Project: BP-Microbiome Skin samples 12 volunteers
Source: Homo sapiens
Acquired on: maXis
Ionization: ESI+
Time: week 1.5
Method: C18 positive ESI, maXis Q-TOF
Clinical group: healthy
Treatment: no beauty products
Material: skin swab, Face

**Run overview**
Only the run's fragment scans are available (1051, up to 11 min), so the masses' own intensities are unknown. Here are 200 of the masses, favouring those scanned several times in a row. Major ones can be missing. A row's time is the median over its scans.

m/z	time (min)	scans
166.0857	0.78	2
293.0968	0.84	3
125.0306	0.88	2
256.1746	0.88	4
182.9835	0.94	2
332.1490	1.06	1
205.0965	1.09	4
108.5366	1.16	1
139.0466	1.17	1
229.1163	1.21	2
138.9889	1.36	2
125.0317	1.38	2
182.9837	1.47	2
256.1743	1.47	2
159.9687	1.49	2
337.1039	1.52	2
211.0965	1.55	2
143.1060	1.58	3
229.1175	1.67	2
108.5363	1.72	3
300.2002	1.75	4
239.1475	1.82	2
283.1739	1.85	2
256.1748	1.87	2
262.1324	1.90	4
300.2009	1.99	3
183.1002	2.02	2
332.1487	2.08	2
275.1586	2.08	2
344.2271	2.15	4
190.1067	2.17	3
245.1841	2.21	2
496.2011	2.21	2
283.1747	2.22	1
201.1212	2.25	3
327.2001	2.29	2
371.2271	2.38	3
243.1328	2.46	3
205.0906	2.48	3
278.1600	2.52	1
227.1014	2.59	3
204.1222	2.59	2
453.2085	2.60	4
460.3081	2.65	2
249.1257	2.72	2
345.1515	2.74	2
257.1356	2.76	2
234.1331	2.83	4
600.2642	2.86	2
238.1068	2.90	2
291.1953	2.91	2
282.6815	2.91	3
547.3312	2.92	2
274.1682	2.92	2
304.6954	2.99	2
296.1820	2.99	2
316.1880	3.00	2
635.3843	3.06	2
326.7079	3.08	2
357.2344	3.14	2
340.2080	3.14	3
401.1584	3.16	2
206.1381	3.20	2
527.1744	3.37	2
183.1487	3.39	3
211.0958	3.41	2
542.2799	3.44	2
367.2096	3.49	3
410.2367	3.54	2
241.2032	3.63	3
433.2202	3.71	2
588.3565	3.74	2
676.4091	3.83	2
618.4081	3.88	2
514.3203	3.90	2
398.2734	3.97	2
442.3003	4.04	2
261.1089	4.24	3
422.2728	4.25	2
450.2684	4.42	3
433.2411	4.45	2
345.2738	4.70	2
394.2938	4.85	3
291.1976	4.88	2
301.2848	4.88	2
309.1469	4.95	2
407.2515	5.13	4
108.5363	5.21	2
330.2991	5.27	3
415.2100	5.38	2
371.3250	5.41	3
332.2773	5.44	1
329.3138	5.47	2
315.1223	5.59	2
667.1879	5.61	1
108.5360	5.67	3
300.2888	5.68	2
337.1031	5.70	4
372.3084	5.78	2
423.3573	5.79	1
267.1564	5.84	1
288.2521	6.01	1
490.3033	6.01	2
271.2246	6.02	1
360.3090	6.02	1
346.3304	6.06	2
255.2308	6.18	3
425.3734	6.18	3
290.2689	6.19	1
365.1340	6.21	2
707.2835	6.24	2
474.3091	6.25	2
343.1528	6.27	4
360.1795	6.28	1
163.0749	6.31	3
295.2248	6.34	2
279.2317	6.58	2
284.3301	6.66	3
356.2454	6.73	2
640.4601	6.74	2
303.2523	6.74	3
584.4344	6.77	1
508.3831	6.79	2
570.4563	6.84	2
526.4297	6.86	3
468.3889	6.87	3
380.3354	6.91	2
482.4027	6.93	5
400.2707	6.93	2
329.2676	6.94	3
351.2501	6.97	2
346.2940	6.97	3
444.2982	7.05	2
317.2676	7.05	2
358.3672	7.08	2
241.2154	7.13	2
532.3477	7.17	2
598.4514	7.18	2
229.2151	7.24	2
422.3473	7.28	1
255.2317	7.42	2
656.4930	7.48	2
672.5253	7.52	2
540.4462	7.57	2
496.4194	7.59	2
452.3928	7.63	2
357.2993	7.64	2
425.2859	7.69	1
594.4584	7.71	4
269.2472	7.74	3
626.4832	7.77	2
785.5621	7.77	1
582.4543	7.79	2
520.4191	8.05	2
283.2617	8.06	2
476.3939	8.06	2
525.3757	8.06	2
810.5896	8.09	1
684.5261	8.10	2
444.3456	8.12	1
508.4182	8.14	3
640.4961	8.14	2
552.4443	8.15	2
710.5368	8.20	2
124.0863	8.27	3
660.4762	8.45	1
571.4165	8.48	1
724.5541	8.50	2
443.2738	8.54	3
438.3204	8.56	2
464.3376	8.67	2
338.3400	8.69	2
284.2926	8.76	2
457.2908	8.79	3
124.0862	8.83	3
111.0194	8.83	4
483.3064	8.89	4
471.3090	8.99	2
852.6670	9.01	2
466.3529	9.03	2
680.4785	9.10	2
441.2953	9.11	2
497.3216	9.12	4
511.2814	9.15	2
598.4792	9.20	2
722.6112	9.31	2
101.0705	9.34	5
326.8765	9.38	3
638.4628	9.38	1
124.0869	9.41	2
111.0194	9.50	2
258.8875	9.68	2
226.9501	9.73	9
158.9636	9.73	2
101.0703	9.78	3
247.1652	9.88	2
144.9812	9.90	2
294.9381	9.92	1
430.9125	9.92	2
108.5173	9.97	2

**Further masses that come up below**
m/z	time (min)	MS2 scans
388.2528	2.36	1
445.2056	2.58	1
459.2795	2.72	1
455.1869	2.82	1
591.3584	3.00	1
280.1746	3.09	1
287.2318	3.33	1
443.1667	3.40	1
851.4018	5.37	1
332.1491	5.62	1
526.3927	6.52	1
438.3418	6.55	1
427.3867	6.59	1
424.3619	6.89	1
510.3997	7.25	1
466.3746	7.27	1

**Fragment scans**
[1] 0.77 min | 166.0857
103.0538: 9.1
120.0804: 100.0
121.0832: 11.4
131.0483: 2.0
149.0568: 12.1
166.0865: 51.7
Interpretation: Putatively Phenylalanine (C9H11NO2, [M+H]+): NC(Cc1ccccc1)C(=O)O. Compound class: Organic acids and derivatives / Carboxylic acids and derivatives.
Peak assignments:
- 103.0538 C8H7+
- 120.0804 C8H10N+
- 131.0483 C9H7O+
- 166.0865 C9H12NO2+ precursor

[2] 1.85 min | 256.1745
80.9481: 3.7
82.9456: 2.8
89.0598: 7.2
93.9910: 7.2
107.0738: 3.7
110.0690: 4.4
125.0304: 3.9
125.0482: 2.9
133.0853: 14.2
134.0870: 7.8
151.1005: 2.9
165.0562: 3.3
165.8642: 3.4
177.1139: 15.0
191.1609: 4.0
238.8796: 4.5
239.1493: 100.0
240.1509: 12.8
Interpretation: [M+NH4]+ of C10H22O6, probably pentaethylene glycol, OCCOCCOCCOCCOCCO. This scan alone may not settle the call.
Ranked candidates for C10H22O6 [M+NH4]+:
- pentaethylene glycol, OCCOCCOCCOCCOCCO 0.82
- other 0.18
Peak assignments:
- 89.0598 C4H9O2+
- 133.0853 C6H13O3+
- 239.1493 C10H23O6+

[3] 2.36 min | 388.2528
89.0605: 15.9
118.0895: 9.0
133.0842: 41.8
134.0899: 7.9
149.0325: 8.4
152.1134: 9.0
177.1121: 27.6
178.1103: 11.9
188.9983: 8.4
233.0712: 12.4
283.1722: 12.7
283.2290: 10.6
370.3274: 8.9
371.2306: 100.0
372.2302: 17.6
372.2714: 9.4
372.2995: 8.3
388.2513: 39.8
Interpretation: [M+NH4]+ of C16H34O9, probably Octaethylene glycol, OCCOCCOCCOCCOCCOCCOCCOCCO.
Ranked candidates for C16H34O9 [M+NH4]+:
- Octaethylene glycol, OCCOCCOCCOCCOCCOCCOCCOCCO 0.83
- other 0.17
Peak assignments:
- 89.0605 C4H9O2+
- 177.1121 C8H17O4+
- 371.2306 C16H35O9+
- 388.2513 C16H38NO9+ precursor

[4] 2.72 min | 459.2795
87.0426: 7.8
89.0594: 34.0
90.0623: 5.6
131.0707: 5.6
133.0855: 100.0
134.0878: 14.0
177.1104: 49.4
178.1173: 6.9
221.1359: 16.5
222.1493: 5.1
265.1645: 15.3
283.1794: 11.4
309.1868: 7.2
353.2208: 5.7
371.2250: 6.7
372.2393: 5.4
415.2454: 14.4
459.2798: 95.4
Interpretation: [M+H]+ of C20H42O11: decaethylene glycol, OCCOCCOCCOCCOCCOCCOCCOCCOCCOCCO. Class: Organooxygen compounds.
Ranked candidates for C20H42O11 [M+H]+:
- decaethylene glycol, OCCOCCOCCOCCOCCOCCOCCOCCOCCOCCO 0.92
- other 0.08
Peak assignments:
- 87.0426 C4H7O2+
- 89.0594 C4H9O2+
- 131.0707 C6H11O3+
- 133.0855 C6H13O3+
- 177.1104 C8H17O4+
- 265.1645 C12H25O6+
- 371.2250 C16H35O9+
- 459.2798 C20H43O11+ precursor

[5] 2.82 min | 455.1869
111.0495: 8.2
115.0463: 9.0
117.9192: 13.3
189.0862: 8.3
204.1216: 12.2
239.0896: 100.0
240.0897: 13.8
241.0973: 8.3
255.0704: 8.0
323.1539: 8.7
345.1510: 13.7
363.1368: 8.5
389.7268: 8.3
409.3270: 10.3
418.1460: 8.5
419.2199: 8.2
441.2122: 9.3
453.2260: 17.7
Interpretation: [2M+Na]+ of C10H16O5, probably Lactone G (AA-DEG), O=C1CCCCC(=O)OCCOCCO1. Another ion of the same compound would help confirm this.
Peak assignments:
- 255.0704 C8H15O9+

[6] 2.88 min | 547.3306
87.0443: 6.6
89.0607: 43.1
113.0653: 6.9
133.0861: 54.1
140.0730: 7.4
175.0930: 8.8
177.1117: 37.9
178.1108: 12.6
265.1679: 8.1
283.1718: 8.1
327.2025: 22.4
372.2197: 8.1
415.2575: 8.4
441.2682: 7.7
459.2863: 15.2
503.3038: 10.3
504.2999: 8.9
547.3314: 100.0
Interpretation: [M+H]+ of C24H50O13, probably dodecaethylene glycol, OCCOCCOCCOCCOCCOCCOCCOCCOCCOCCOCCOCCO. Class: Organooxygen compounds.
Ranked candidates for C24H50O13 [M+H]+:
- dodecaethylene glycol, OCCOCCOCCOCCOCCOCCOCCOCCOCCOCCOCCOCCO 0.79
- OCCOCCOCCOCCOCCOCCCCOCCOCCOCCOCCOCCOO 0.13
- other 0.08
Peak assignments:
- 87.0443 C4H7O2+
- 89.0607 C4H9O2+
- 133.0861 C6H13O3+
- 177.1117 C8H17O4+
- 327.2025 C14H31O8+
- 441.2682 C20H41O10+
- 503.3038 C22H47O12+
- 547.3314 C24H51O13+ precursor

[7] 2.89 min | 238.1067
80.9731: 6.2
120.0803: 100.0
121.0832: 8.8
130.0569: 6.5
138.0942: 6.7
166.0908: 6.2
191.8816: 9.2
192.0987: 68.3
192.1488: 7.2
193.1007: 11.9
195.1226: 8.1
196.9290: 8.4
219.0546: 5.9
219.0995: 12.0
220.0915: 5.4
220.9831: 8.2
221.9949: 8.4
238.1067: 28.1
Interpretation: Likely N-lactoyl-phenylalanine, CC(O)C(=O)NC(Cc1ccccc1)C(=O)O or a close isomer (C12H15NO4, [M+H]+). Class: Carboxylic acids and derivatives.
Ranked candidates for C12H15NO4 [M+H]+:
- N-lactoyl-phenylalanine, CC(O)C(=O)NC(Cc1ccccc1)C(=O)O 0.43
- 2-[(2-methoxyacetyl)amino]-3-phenylpropanoic acid, COCC(=O)NC(Cc1ccccc1)C(=O)O 0.06
- other 0.51
Peak assignments:
- 120.0803 C8H10N+
- 238.1067 C12H16NO4+ precursor

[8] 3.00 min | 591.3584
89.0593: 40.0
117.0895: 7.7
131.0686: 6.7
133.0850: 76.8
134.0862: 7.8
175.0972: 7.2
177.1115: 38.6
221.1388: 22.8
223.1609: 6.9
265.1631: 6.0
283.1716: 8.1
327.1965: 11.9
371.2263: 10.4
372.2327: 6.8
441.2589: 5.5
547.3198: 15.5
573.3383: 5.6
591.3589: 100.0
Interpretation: [M+H]+ of C26H54O14, probably HO-PEG13-OH, OCCOCCOCCOCCOCCOCCOCCOCCOCCOCCOCCOCCOCCO. Class: Organooxygen compounds.
Ranked candidates for C26H54O14 [M+H]+:
- HO-PEG13-OH, OCCOCCOCCOCCOCCOCCOCCOCCOCCOCCOCCOCCOCCO 0.88
- other 0.12
Peak assignments:
- 89.0593 C4H9O2+
- 117.0895 C6H13O2+
- 133.0850 C6H13O3+
- 175.0972 C8H15O4+
- 177.1115 C8H17O4+
- 221.1388 C10H21O5+
- 265.1631 C12H25O6+
- 371.2263 C16H35O9+
- 591.3589 C26H55O14+ precursor

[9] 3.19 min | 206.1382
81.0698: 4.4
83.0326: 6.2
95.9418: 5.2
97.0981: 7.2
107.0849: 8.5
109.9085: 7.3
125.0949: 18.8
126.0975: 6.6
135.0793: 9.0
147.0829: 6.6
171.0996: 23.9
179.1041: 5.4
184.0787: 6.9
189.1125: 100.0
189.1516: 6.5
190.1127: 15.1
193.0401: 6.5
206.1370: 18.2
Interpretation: [M+NH4]+ of C9H16O4, probably Azelaic acid, O=C(O)CCCCCCCC(=O)O. Class: Fatty Acyls. This scan alone may not settle the call.
Ranked candidates for C9H16O4 [M+NH4]+:
- Azelaic acid, O=C(O)CCCCCCCC(=O)O 0.80
- other 0.20
Peak assignments:
- 81.0698 C6H9+
- 107.0849 C8H11+
- 125.0949 C8H13O+
- 135.0793 C9H11O+
- 189.1125 C9H17O4+
- 206.1370 C9H20NO4+ precursor

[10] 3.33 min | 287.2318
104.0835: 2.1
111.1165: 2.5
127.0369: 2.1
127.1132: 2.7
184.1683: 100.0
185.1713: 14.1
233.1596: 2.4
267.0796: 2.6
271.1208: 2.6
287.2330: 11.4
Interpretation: [M+H]+ of C15H30N2O3, probably carboxymethyl-dimethyl-[3-(octanoylamino)propyl]azanium, CCCCCCCC(=O)NCCC[N+](C)(C)CC(=O)[O-]. This scan alone may not settle the call.
Ranked candidates for C15H30N2O3 [M+H]+:
- carboxymethyl-dimethyl-[3-(octanoylamino)propyl]azanium, CCCCCCCC(=O)NCCC[N+](C)(C)CC(=O)[O-] 0.72
- other 0.28
Peak assignments:
- 184.1683 C11H22NO+
- 287.2330 C15H31N2O3+ precursor

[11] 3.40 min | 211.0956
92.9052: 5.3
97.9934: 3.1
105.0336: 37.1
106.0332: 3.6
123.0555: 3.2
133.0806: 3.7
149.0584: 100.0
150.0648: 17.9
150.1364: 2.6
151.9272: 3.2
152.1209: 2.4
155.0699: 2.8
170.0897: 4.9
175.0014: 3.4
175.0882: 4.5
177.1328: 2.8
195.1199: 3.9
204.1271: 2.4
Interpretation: [M+H]+ of C11H14O4, probably 2-(2-Hydroxyethoxy)ethyl benzoate, O=C(OCCOCCO)c1ccccc1. Class: Benzene and substituted derivatives. This scan alone may not settle the call.
Ranked candidates for C11H14O4 [M+H]+:
- 2-(2-Hydroxyethoxy)ethyl benzoate, O=C(OCCOCCO)c1ccccc1 0.77
- other 0.23
Peak assignments:
- 105.0336 C7H5O+ benzoyl
- 149.0584 C9H9O2+

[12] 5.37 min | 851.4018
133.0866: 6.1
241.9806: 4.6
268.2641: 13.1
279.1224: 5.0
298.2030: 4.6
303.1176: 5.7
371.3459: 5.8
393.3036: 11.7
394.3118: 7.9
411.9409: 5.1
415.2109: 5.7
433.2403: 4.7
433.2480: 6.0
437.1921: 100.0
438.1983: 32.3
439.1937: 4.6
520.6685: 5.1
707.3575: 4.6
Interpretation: [2M+Na]+ of C24H30O6; a weak lead is Dimethyldibenzylidene sorbitol, Cc1ccc(C2OC3COC(c4ccc(C)c(C)c4)OC3C(C(O)CO)O2)cc1C or something close to it. Another ion of the same compound would help confirm this.
Peak assignments:
- 433.2480 C30H34NaO+

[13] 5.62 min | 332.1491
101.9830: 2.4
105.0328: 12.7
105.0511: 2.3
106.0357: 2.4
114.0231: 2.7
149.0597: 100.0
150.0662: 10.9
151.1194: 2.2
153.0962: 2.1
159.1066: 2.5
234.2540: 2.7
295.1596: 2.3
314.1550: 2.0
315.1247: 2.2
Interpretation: [M+NH4]+ of C18H18O5, probably Diethylene glycol dibenzoate, O=C(OCCOCCOC(=O)c1ccccc1)c1ccccc1. This scan alone may not settle the call.
Ranked candidates for C18H18O5 [M+NH4]+:
- Diethylene glycol dibenzoate, O=C(OCCOCCOC(=O)c1ccccc1)c1ccccc1 0.73
- other 0.27
Peak assignments:
- 105.0328 C7H5O+ benzoyl
- 149.0597 C9H9O2+

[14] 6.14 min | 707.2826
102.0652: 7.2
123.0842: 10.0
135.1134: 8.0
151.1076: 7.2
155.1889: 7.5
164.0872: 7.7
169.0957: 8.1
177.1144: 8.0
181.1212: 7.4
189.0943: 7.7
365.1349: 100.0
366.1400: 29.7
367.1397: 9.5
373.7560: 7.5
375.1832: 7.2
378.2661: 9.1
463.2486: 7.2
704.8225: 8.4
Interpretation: [2M+Na]+ of C20H22O5; a weak lead is Di(propylene glycol) dibenzoate, CC(COCC(C)OC(=O)c1ccccc1)OC(=O)c1ccccc1 or something close to it. Another ion of the same compound would help confirm this.
Peak assignments:
- 375.1832 C21H27O6+

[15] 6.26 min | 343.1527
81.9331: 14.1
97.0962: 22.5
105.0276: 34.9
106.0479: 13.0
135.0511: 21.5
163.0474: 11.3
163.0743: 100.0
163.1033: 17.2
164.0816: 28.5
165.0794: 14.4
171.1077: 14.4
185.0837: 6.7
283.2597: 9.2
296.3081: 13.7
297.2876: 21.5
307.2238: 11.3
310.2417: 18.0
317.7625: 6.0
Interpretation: Comes out with scan 14, and together they fit one molecule, C20H22O5, as [2M+Na]+ there and [M+H]+ here. [M+H]+ of C20H22O5, probably Di(propylene glycol) dibenzoate, CC(COCC(C)OC(=O)c1ccccc1)OC(=O)c1ccccc1. Much of the strong signal is not assigned to this ion.

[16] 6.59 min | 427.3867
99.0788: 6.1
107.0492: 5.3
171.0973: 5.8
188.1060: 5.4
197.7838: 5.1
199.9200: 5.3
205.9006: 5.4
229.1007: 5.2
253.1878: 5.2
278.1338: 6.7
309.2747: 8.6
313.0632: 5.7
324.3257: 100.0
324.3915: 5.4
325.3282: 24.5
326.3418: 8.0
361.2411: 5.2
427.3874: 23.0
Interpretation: [M+H]+ of C25H50N2O3; a weak lead is carboxymethyl-dimethyl-[3-(octadecanoylamino)propyl]azanium, CCCCCCCCCCCCCCCCCC(=O)NCCC[N+](C)(C)CC(=O)[O-] or something close to it. This scan alone may not settle the call.
Peak assignments:
- 107.0492 C7H7O+
- 324.3257 C21H42NO+
- 326.3418 C21H44NO+
- 427.3874 C25H51N2O3+ precursor

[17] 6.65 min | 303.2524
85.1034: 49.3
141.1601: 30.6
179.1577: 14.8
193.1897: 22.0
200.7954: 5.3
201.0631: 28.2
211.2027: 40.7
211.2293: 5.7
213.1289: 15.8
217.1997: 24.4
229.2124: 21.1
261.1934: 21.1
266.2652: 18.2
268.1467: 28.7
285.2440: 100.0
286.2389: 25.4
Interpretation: Likely the lipid MG 14:0 (C17H34O4, [M+H]+). Much of the strong signal is not assigned to this ion.

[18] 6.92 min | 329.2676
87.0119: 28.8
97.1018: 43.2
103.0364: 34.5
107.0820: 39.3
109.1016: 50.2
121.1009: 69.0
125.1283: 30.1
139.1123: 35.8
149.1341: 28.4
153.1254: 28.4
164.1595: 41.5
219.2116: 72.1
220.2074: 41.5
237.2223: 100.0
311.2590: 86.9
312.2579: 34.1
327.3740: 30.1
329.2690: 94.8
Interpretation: Likely the lipid MG 16:1 (C19H36O4, [M+H]+). Much of the strong signal is not assigned to this ion.

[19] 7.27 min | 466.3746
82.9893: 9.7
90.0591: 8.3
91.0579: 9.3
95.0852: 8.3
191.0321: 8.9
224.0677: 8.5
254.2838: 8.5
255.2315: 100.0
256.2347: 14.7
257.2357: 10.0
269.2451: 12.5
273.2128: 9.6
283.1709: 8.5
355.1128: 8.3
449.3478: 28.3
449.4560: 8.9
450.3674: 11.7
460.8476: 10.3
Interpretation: [M+NH4]+ of C24H48O7; a weak lead is CCCCCCCCCCCCCC(=O)OCCOCCOCCOCCOCCO or something close to it. Class: Fatty Acyls. This scan alone may not settle the call.
Peak assignments:
- 95.0852 C7H11+
- 254.2838 C17H36N+
- 255.2315 C16H31O2+
- 449.3478 C24H49O7+

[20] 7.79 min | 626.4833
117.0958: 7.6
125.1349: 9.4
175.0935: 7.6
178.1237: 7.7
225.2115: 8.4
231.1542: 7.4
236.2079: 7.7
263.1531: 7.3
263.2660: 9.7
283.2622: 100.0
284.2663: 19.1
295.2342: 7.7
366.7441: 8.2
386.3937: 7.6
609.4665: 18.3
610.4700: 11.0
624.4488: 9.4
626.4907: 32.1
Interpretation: [M+NH4]+ of C32H64O10; a weak lead is CCCCCCCCCCCCCCCC(=O)OCCOCCOCCOCCOCCOCCOCCOCCO or something close to it. This scan alone may not settle the call.
Peak assignments:
- 178.1237 C11H16NO+
- 283.2622 C18H35O2+

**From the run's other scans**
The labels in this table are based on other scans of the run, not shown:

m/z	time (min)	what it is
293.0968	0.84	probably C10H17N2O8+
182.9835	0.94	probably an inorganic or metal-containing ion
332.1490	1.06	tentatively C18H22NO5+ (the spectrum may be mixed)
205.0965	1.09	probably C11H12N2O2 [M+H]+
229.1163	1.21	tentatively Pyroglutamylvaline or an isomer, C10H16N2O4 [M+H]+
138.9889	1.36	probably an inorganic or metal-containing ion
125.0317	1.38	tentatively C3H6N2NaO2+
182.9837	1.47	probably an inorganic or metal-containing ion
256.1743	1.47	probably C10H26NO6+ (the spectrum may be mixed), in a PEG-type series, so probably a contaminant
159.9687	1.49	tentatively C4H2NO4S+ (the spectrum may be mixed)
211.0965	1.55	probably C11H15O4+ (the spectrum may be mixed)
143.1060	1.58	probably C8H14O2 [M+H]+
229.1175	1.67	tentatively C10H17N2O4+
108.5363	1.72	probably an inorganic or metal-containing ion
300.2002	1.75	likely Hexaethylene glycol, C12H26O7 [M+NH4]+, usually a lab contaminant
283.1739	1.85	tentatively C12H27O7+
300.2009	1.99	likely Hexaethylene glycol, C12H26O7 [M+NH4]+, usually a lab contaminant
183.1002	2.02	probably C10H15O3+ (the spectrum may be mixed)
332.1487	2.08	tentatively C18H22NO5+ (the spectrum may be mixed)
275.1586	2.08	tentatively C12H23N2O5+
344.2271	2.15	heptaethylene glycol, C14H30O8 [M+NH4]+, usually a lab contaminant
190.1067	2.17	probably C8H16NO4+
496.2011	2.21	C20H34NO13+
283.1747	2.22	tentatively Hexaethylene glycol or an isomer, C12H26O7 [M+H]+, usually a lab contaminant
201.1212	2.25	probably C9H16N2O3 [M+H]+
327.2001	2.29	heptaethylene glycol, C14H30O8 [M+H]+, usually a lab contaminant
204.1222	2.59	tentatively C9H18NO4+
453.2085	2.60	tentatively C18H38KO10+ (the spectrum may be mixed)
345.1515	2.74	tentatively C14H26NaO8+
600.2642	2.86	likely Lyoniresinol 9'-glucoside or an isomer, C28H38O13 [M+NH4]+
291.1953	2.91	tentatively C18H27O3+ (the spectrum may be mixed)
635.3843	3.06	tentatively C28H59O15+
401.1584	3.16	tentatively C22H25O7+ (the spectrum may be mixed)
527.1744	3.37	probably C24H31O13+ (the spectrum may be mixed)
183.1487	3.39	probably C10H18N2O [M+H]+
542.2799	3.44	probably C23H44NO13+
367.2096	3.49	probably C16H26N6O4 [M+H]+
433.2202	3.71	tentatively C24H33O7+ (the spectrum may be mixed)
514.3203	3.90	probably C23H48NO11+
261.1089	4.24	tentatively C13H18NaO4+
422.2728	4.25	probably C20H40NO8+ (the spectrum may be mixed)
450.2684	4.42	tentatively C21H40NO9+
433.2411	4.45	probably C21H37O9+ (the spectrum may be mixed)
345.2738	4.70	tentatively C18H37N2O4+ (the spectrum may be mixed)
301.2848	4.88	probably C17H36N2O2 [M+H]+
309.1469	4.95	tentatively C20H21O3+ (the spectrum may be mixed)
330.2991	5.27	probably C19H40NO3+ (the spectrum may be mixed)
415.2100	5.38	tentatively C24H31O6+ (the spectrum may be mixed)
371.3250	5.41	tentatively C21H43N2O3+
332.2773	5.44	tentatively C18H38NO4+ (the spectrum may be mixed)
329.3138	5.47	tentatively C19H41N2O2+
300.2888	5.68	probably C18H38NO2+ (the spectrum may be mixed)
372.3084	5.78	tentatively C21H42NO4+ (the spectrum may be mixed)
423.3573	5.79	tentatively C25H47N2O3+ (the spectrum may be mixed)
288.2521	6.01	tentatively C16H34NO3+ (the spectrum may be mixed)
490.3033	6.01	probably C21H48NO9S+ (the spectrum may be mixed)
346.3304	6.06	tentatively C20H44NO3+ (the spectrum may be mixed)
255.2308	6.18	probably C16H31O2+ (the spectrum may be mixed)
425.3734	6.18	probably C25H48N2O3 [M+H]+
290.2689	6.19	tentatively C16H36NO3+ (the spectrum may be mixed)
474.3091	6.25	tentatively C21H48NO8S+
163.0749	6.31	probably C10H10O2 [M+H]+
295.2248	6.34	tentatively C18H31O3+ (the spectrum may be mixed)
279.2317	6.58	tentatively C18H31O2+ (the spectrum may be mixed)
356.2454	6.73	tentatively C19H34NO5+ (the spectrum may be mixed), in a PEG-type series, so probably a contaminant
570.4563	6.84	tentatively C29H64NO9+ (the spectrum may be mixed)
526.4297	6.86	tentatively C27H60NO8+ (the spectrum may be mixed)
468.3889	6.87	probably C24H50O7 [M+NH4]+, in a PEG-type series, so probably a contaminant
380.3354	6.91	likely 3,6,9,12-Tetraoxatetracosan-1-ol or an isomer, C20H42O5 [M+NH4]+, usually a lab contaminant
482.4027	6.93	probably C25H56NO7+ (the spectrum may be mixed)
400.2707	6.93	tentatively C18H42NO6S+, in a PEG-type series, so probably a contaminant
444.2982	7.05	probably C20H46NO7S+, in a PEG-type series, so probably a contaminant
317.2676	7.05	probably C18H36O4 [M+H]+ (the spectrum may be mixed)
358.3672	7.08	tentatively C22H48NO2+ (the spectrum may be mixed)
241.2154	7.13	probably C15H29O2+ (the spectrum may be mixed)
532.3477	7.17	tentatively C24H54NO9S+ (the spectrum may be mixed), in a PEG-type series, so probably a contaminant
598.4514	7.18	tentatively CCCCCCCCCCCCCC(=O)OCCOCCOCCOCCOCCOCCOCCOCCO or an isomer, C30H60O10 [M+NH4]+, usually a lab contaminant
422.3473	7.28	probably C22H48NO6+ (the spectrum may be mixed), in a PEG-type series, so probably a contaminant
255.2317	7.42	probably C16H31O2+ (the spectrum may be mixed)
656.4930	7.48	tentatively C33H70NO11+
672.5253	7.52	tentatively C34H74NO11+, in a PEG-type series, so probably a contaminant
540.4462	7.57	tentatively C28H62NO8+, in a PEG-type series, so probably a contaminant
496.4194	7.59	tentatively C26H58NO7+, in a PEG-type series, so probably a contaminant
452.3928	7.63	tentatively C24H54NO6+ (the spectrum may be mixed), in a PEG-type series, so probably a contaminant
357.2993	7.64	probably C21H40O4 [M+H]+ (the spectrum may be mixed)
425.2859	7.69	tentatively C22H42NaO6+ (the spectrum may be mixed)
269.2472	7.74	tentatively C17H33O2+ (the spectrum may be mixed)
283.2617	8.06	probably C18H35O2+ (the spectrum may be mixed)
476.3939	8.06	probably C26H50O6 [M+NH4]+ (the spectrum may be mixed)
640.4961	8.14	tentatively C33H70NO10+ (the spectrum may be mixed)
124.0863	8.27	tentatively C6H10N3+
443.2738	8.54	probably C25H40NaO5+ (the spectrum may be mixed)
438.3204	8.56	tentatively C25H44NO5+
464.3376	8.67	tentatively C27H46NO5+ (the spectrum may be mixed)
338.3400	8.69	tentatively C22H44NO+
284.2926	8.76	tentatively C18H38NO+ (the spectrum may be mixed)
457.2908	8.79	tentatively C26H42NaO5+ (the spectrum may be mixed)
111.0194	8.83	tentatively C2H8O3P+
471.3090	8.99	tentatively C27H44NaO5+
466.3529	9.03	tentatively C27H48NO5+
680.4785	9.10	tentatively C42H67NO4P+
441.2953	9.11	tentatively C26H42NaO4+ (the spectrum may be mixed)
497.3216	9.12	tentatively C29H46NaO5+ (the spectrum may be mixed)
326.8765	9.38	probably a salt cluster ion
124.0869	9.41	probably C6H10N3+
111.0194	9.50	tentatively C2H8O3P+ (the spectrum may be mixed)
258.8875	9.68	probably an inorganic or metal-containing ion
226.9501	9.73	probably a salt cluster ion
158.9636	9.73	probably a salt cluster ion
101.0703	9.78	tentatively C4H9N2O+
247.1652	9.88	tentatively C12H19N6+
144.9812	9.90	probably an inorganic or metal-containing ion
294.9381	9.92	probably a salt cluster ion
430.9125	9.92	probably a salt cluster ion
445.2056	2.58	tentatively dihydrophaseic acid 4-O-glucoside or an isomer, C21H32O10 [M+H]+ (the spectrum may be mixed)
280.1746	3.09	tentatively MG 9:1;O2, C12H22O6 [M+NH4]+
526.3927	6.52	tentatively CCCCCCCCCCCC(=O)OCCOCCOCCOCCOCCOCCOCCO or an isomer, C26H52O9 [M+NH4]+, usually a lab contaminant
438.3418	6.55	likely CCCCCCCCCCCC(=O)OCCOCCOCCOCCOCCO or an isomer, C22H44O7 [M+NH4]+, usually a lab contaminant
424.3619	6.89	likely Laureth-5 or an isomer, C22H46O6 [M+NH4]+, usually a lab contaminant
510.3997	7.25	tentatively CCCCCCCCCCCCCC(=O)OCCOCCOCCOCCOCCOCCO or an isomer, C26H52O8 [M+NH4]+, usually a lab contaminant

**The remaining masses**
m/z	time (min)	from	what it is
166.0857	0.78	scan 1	putatively Phenylalanine, C9H11NO2 [M+H]+
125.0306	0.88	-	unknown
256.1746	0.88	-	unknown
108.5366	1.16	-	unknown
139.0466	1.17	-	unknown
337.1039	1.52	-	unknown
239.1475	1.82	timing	probably [M+H]+ of the molecule that gives 256.1748 (likely pentaethylene glycol), usually a lab contaminant
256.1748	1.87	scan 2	likely pentaethylene glycol, C10H22O6 [M+NH4]+, usually a lab contaminant
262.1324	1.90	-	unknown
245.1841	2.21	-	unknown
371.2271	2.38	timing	probably [M+H]+ of the molecule that gives 388.2528 (likely Octaethylene glycol), usually a lab contaminant
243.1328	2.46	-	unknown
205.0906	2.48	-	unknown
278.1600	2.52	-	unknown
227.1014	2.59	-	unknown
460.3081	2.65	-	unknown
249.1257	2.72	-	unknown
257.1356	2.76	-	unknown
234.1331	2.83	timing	probably [M+NH4]+ of the molecule that gives 455.1869 (likely Lactone G (AA-DEG)), usually a lab contaminant
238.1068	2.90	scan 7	likely N-lactoyl-phenylalanine or an isomer, C12H15NO4 [M+H]+
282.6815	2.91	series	likely an ethoxylated polymer, in a series 44.026 Da apart in neutral mass
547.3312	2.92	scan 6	likely dodecaethylene glycol, C24H50O13 [M+H]+, usually a lab contaminant
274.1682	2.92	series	likely an ethoxylated polymer, in a series 44.026 Da apart in neutral mass
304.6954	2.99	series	likely an ethoxylated polymer, in a series 44.026 Da apart in neutral mass
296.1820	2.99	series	likely an ethoxylated polymer, in a series 44.026 Da apart in neutral mass
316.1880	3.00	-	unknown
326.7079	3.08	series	likely an ethoxylated polymer, in a series 44.026 Da apart in neutral mass
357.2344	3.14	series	likely an ethoxylated polymer, in a series 44.026 Da apart in neutral mass
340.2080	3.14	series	likely an ethoxylated polymer, in a series 44.026 Da apart in neutral mass
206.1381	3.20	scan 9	likely Azelaic acid, C9H16O4 [M+NH4]+
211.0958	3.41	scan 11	likely 2-(2-Hydroxyethoxy)ethyl benzoate, C11H14O4 [M+H]+, usually a lab contaminant
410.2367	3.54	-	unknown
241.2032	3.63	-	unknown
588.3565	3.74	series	likely an ethoxylated polymer, in a series 44.026 Da apart in neutral mass
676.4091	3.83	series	likely an ethoxylated polymer, in a series 44.026 Da apart in neutral mass
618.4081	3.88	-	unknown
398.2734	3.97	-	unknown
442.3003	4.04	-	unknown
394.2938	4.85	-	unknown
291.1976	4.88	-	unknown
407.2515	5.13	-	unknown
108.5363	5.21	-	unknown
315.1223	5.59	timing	probably [M+H]+ of the molecule that gives 332.1491 (likely Diethylene glycol dibenzoate), usually a lab contaminant
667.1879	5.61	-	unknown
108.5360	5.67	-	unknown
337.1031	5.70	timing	probably [M+Na]+ of the molecule that gives 332.1491 (likely Diethylene glycol dibenzoate), usually a lab contaminant
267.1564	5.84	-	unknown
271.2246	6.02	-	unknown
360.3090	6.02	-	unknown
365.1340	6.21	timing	probably [M+Na]+ of the molecule that gives 343.1528 (likely Di(propylene glycol) dibenzoate), usually a lab contaminant
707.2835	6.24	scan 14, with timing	probably [2M+Na]+ of the molecule that gives 343.1528 (likely Di(propylene glycol) dibenzoate), usually a lab contaminant
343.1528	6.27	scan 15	likely Di(propylene glycol) dibenzoate, C20H22O5 [M+H]+ (the spectrum may be mixed), usually a lab contaminant
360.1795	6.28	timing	probably [M+NH4]+ of the molecule that gives 343.1528 (likely Di(propylene glycol) dibenzoate), usually a lab contaminant
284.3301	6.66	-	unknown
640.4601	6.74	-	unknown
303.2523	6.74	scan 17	likely MG 14:0, C17H34O4 [M+H]+ (the spectrum may be mixed)
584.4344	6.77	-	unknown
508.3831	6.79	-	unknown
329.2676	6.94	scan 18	likely MG 16:1, C19H36O4 [M+H]+ (the spectrum may be mixed)
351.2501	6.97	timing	probably [M+Na]+ of the molecule that gives 329.2676 (likely MG 16:1)
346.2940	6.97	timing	probably [M+NH4]+ of the molecule that gives 329.2676 (likely MG 16:1)
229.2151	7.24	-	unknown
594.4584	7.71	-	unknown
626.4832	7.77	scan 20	tentatively CCCCCCCCCCCCCCCC(=O)OCCOCCOCCOCCOCCOCCOCCOCCO or an isomer, C32H64O10 [M+NH4]+, usually a lab contaminant
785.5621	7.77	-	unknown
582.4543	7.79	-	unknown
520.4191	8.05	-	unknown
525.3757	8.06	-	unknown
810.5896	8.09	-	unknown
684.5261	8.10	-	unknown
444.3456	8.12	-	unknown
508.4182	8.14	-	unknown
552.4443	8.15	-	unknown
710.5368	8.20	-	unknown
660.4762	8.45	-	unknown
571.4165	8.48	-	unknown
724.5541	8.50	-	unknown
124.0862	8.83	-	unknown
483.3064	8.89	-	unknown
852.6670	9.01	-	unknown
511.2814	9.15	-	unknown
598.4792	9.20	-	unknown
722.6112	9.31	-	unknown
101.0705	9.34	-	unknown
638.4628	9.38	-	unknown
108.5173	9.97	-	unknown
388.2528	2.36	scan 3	likely Octaethylene glycol, C16H34O9 [M+NH4]+, usually a lab contaminant
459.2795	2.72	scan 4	decaethylene glycol, C20H42O11 [M+H]+, usually a lab contaminant
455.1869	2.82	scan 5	likely Lactone G (AA-DEG), C10H16O5 [2M+Na]+, usually a lab contaminant
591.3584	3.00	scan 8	likely HO-PEG13-OH, C26H54O14 [M+H]+, usually a lab contaminant
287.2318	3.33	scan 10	likely carboxymethyl-dimethyl-[3-(octanoylamino)propyl]azanium, C15H30N2O3 [M+H]+, usually a lab contaminant
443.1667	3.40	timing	probably [2M+Na]+ of the molecule that gives 211.0958 (likely 2-(2-Hydroxyethoxy)ethyl benzoate), usually a lab contaminant
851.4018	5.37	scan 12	tentatively Dimethyldibenzylidene sorbitol or an isomer, C24H30O6 [2M+Na]+
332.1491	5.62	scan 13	likely Diethylene glycol dibenzoate, C18H18O5 [M+NH4]+, usually a lab contaminant
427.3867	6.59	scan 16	tentatively carboxymethyl-dimethyl-[3-(octadecanoylamino)propyl]azanium or an isomer, C25H50N2O3 [M+H]+, usually a lab contaminant
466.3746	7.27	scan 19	tentatively CCCCCCCCCCCCCC(=O)OCCOCCOCCOCCOCCO or an isomer, C24H48O7 [M+NH4]+, usually a lab contaminant

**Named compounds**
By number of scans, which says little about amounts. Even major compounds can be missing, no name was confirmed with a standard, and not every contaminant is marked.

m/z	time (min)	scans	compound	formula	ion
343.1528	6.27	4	likely Di(propylene glycol) dibenzoate (the spectrum may be mixed), usually a lab contaminant	C20H22O5	[M+H]+
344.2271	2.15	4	heptaethylene glycol, usually a lab contaminant	C14H30O8	[M+NH4]+
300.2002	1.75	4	likely Hexaethylene glycol, usually a lab contaminant	C12H26O7	[M+NH4]+
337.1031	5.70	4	likely Diethylene glycol dibenzoate, usually a lab contaminant	C18H18O5	probably [M+Na]+
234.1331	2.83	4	likely Lactone G (AA-DEG), usually a lab contaminant	C10H16O5	probably [M+NH4]+
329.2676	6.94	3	likely MG 16:1 (the spectrum may be mixed)	C19H36O4	[M+H]+
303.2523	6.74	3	likely MG 14:0 (the spectrum may be mixed)	C17H34O4	[M+H]+
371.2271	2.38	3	likely Octaethylene glycol, usually a lab contaminant	C16H34O9	probably [M+H]+
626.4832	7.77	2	tentatively CCCCCCCCCCCCCCCC(=O)OCCOCCOCCOCCOCCOCCOCCOCCO or an isomer, usually a lab contaminant	C32H64O10	[M+NH4]+
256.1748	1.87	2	likely pentaethylene glycol, usually a lab contaminant	C10H22O6	[M+NH4]+
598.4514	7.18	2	tentatively CCCCCCCCCCCCCC(=O)OCCOCCOCCOCCOCCOCCOCCOCCO or an isomer, usually a lab contaminant	C30H60O10	[M+NH4]+
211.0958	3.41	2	likely 2-(2-Hydroxyethoxy)ethyl benzoate, usually a lab contaminant	C11H14O4	[M+H]+
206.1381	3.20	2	likely Azelaic acid	C9H16O4	[M+NH4]+
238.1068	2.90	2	likely N-lactoyl-phenylalanine or an isomer	C12H15NO4	[M+H]+
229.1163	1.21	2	tentatively Pyroglutamylvaline or an isomer	C10H16N2O4	[M+H]+
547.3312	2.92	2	likely dodecaethylene glycol, usually a lab contaminant	C24H50O13	[M+H]+
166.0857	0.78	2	putatively Phenylalanine	C9H11NO2	[M+H]+
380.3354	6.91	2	likely 3,6,9,12-Tetraoxatetracosan-1-ol or an isomer, usually a lab contaminant	C20H42O5	[M+NH4]+
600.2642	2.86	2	likely Lyoniresinol 9'-glucoside or an isomer	C28H38O13	[M+NH4]+
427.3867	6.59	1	tentatively carboxymethyl-dimethyl-[3-(octadecanoylamino)propyl]azanium or an isomer, usually a lab contaminant	C25H50N2O3	[M+H]+
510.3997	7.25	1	tentatively CCCCCCCCCCCCCC(=O)OCCOCCOCCOCCOCCOCCO or an isomer, usually a lab contaminant	C26H52O8	[M+NH4]+
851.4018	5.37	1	tentatively Dimethyldibenzylidene sorbitol or an isomer	C24H30O6	[2M+Na]+
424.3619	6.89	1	likely Laureth-5 or an isomer, usually a lab contaminant	C22H46O6	[M+NH4]+
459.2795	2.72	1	decaethylene glycol, usually a lab contaminant	C20H42O11	[M+H]+
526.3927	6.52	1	tentatively CCCCCCCCCCCC(=O)OCCOCCOCCOCCOCCOCCOCCO or an isomer, usually a lab contaminant	C26H52O9	[M+NH4]+
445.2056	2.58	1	tentatively dihydrophaseic acid 4-O-glucoside or an isomer (the spectrum may be mixed)	C21H32O10	[M+H]+
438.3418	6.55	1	likely CCCCCCCCCCCC(=O)OCCOCCOCCOCCOCCO or an isomer, usually a lab contaminant	C22H44O7	[M+NH4]+
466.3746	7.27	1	tentatively CCCCCCCCCCCCCC(=O)OCCOCCOCCOCCOCCO or an isomer, usually a lab contaminant	C24H48O7	[M+NH4]+
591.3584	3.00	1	likely HO-PEG13-OH, usually a lab contaminant	C26H54O14	[M+H]+
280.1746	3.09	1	tentatively MG 9:1;O2	C12H22O6	[M+NH4]+
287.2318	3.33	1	likely carboxymethyl-dimethyl-[3-(octanoylamino)propyl]azanium, usually a lab contaminant	C15H30N2O3	[M+H]+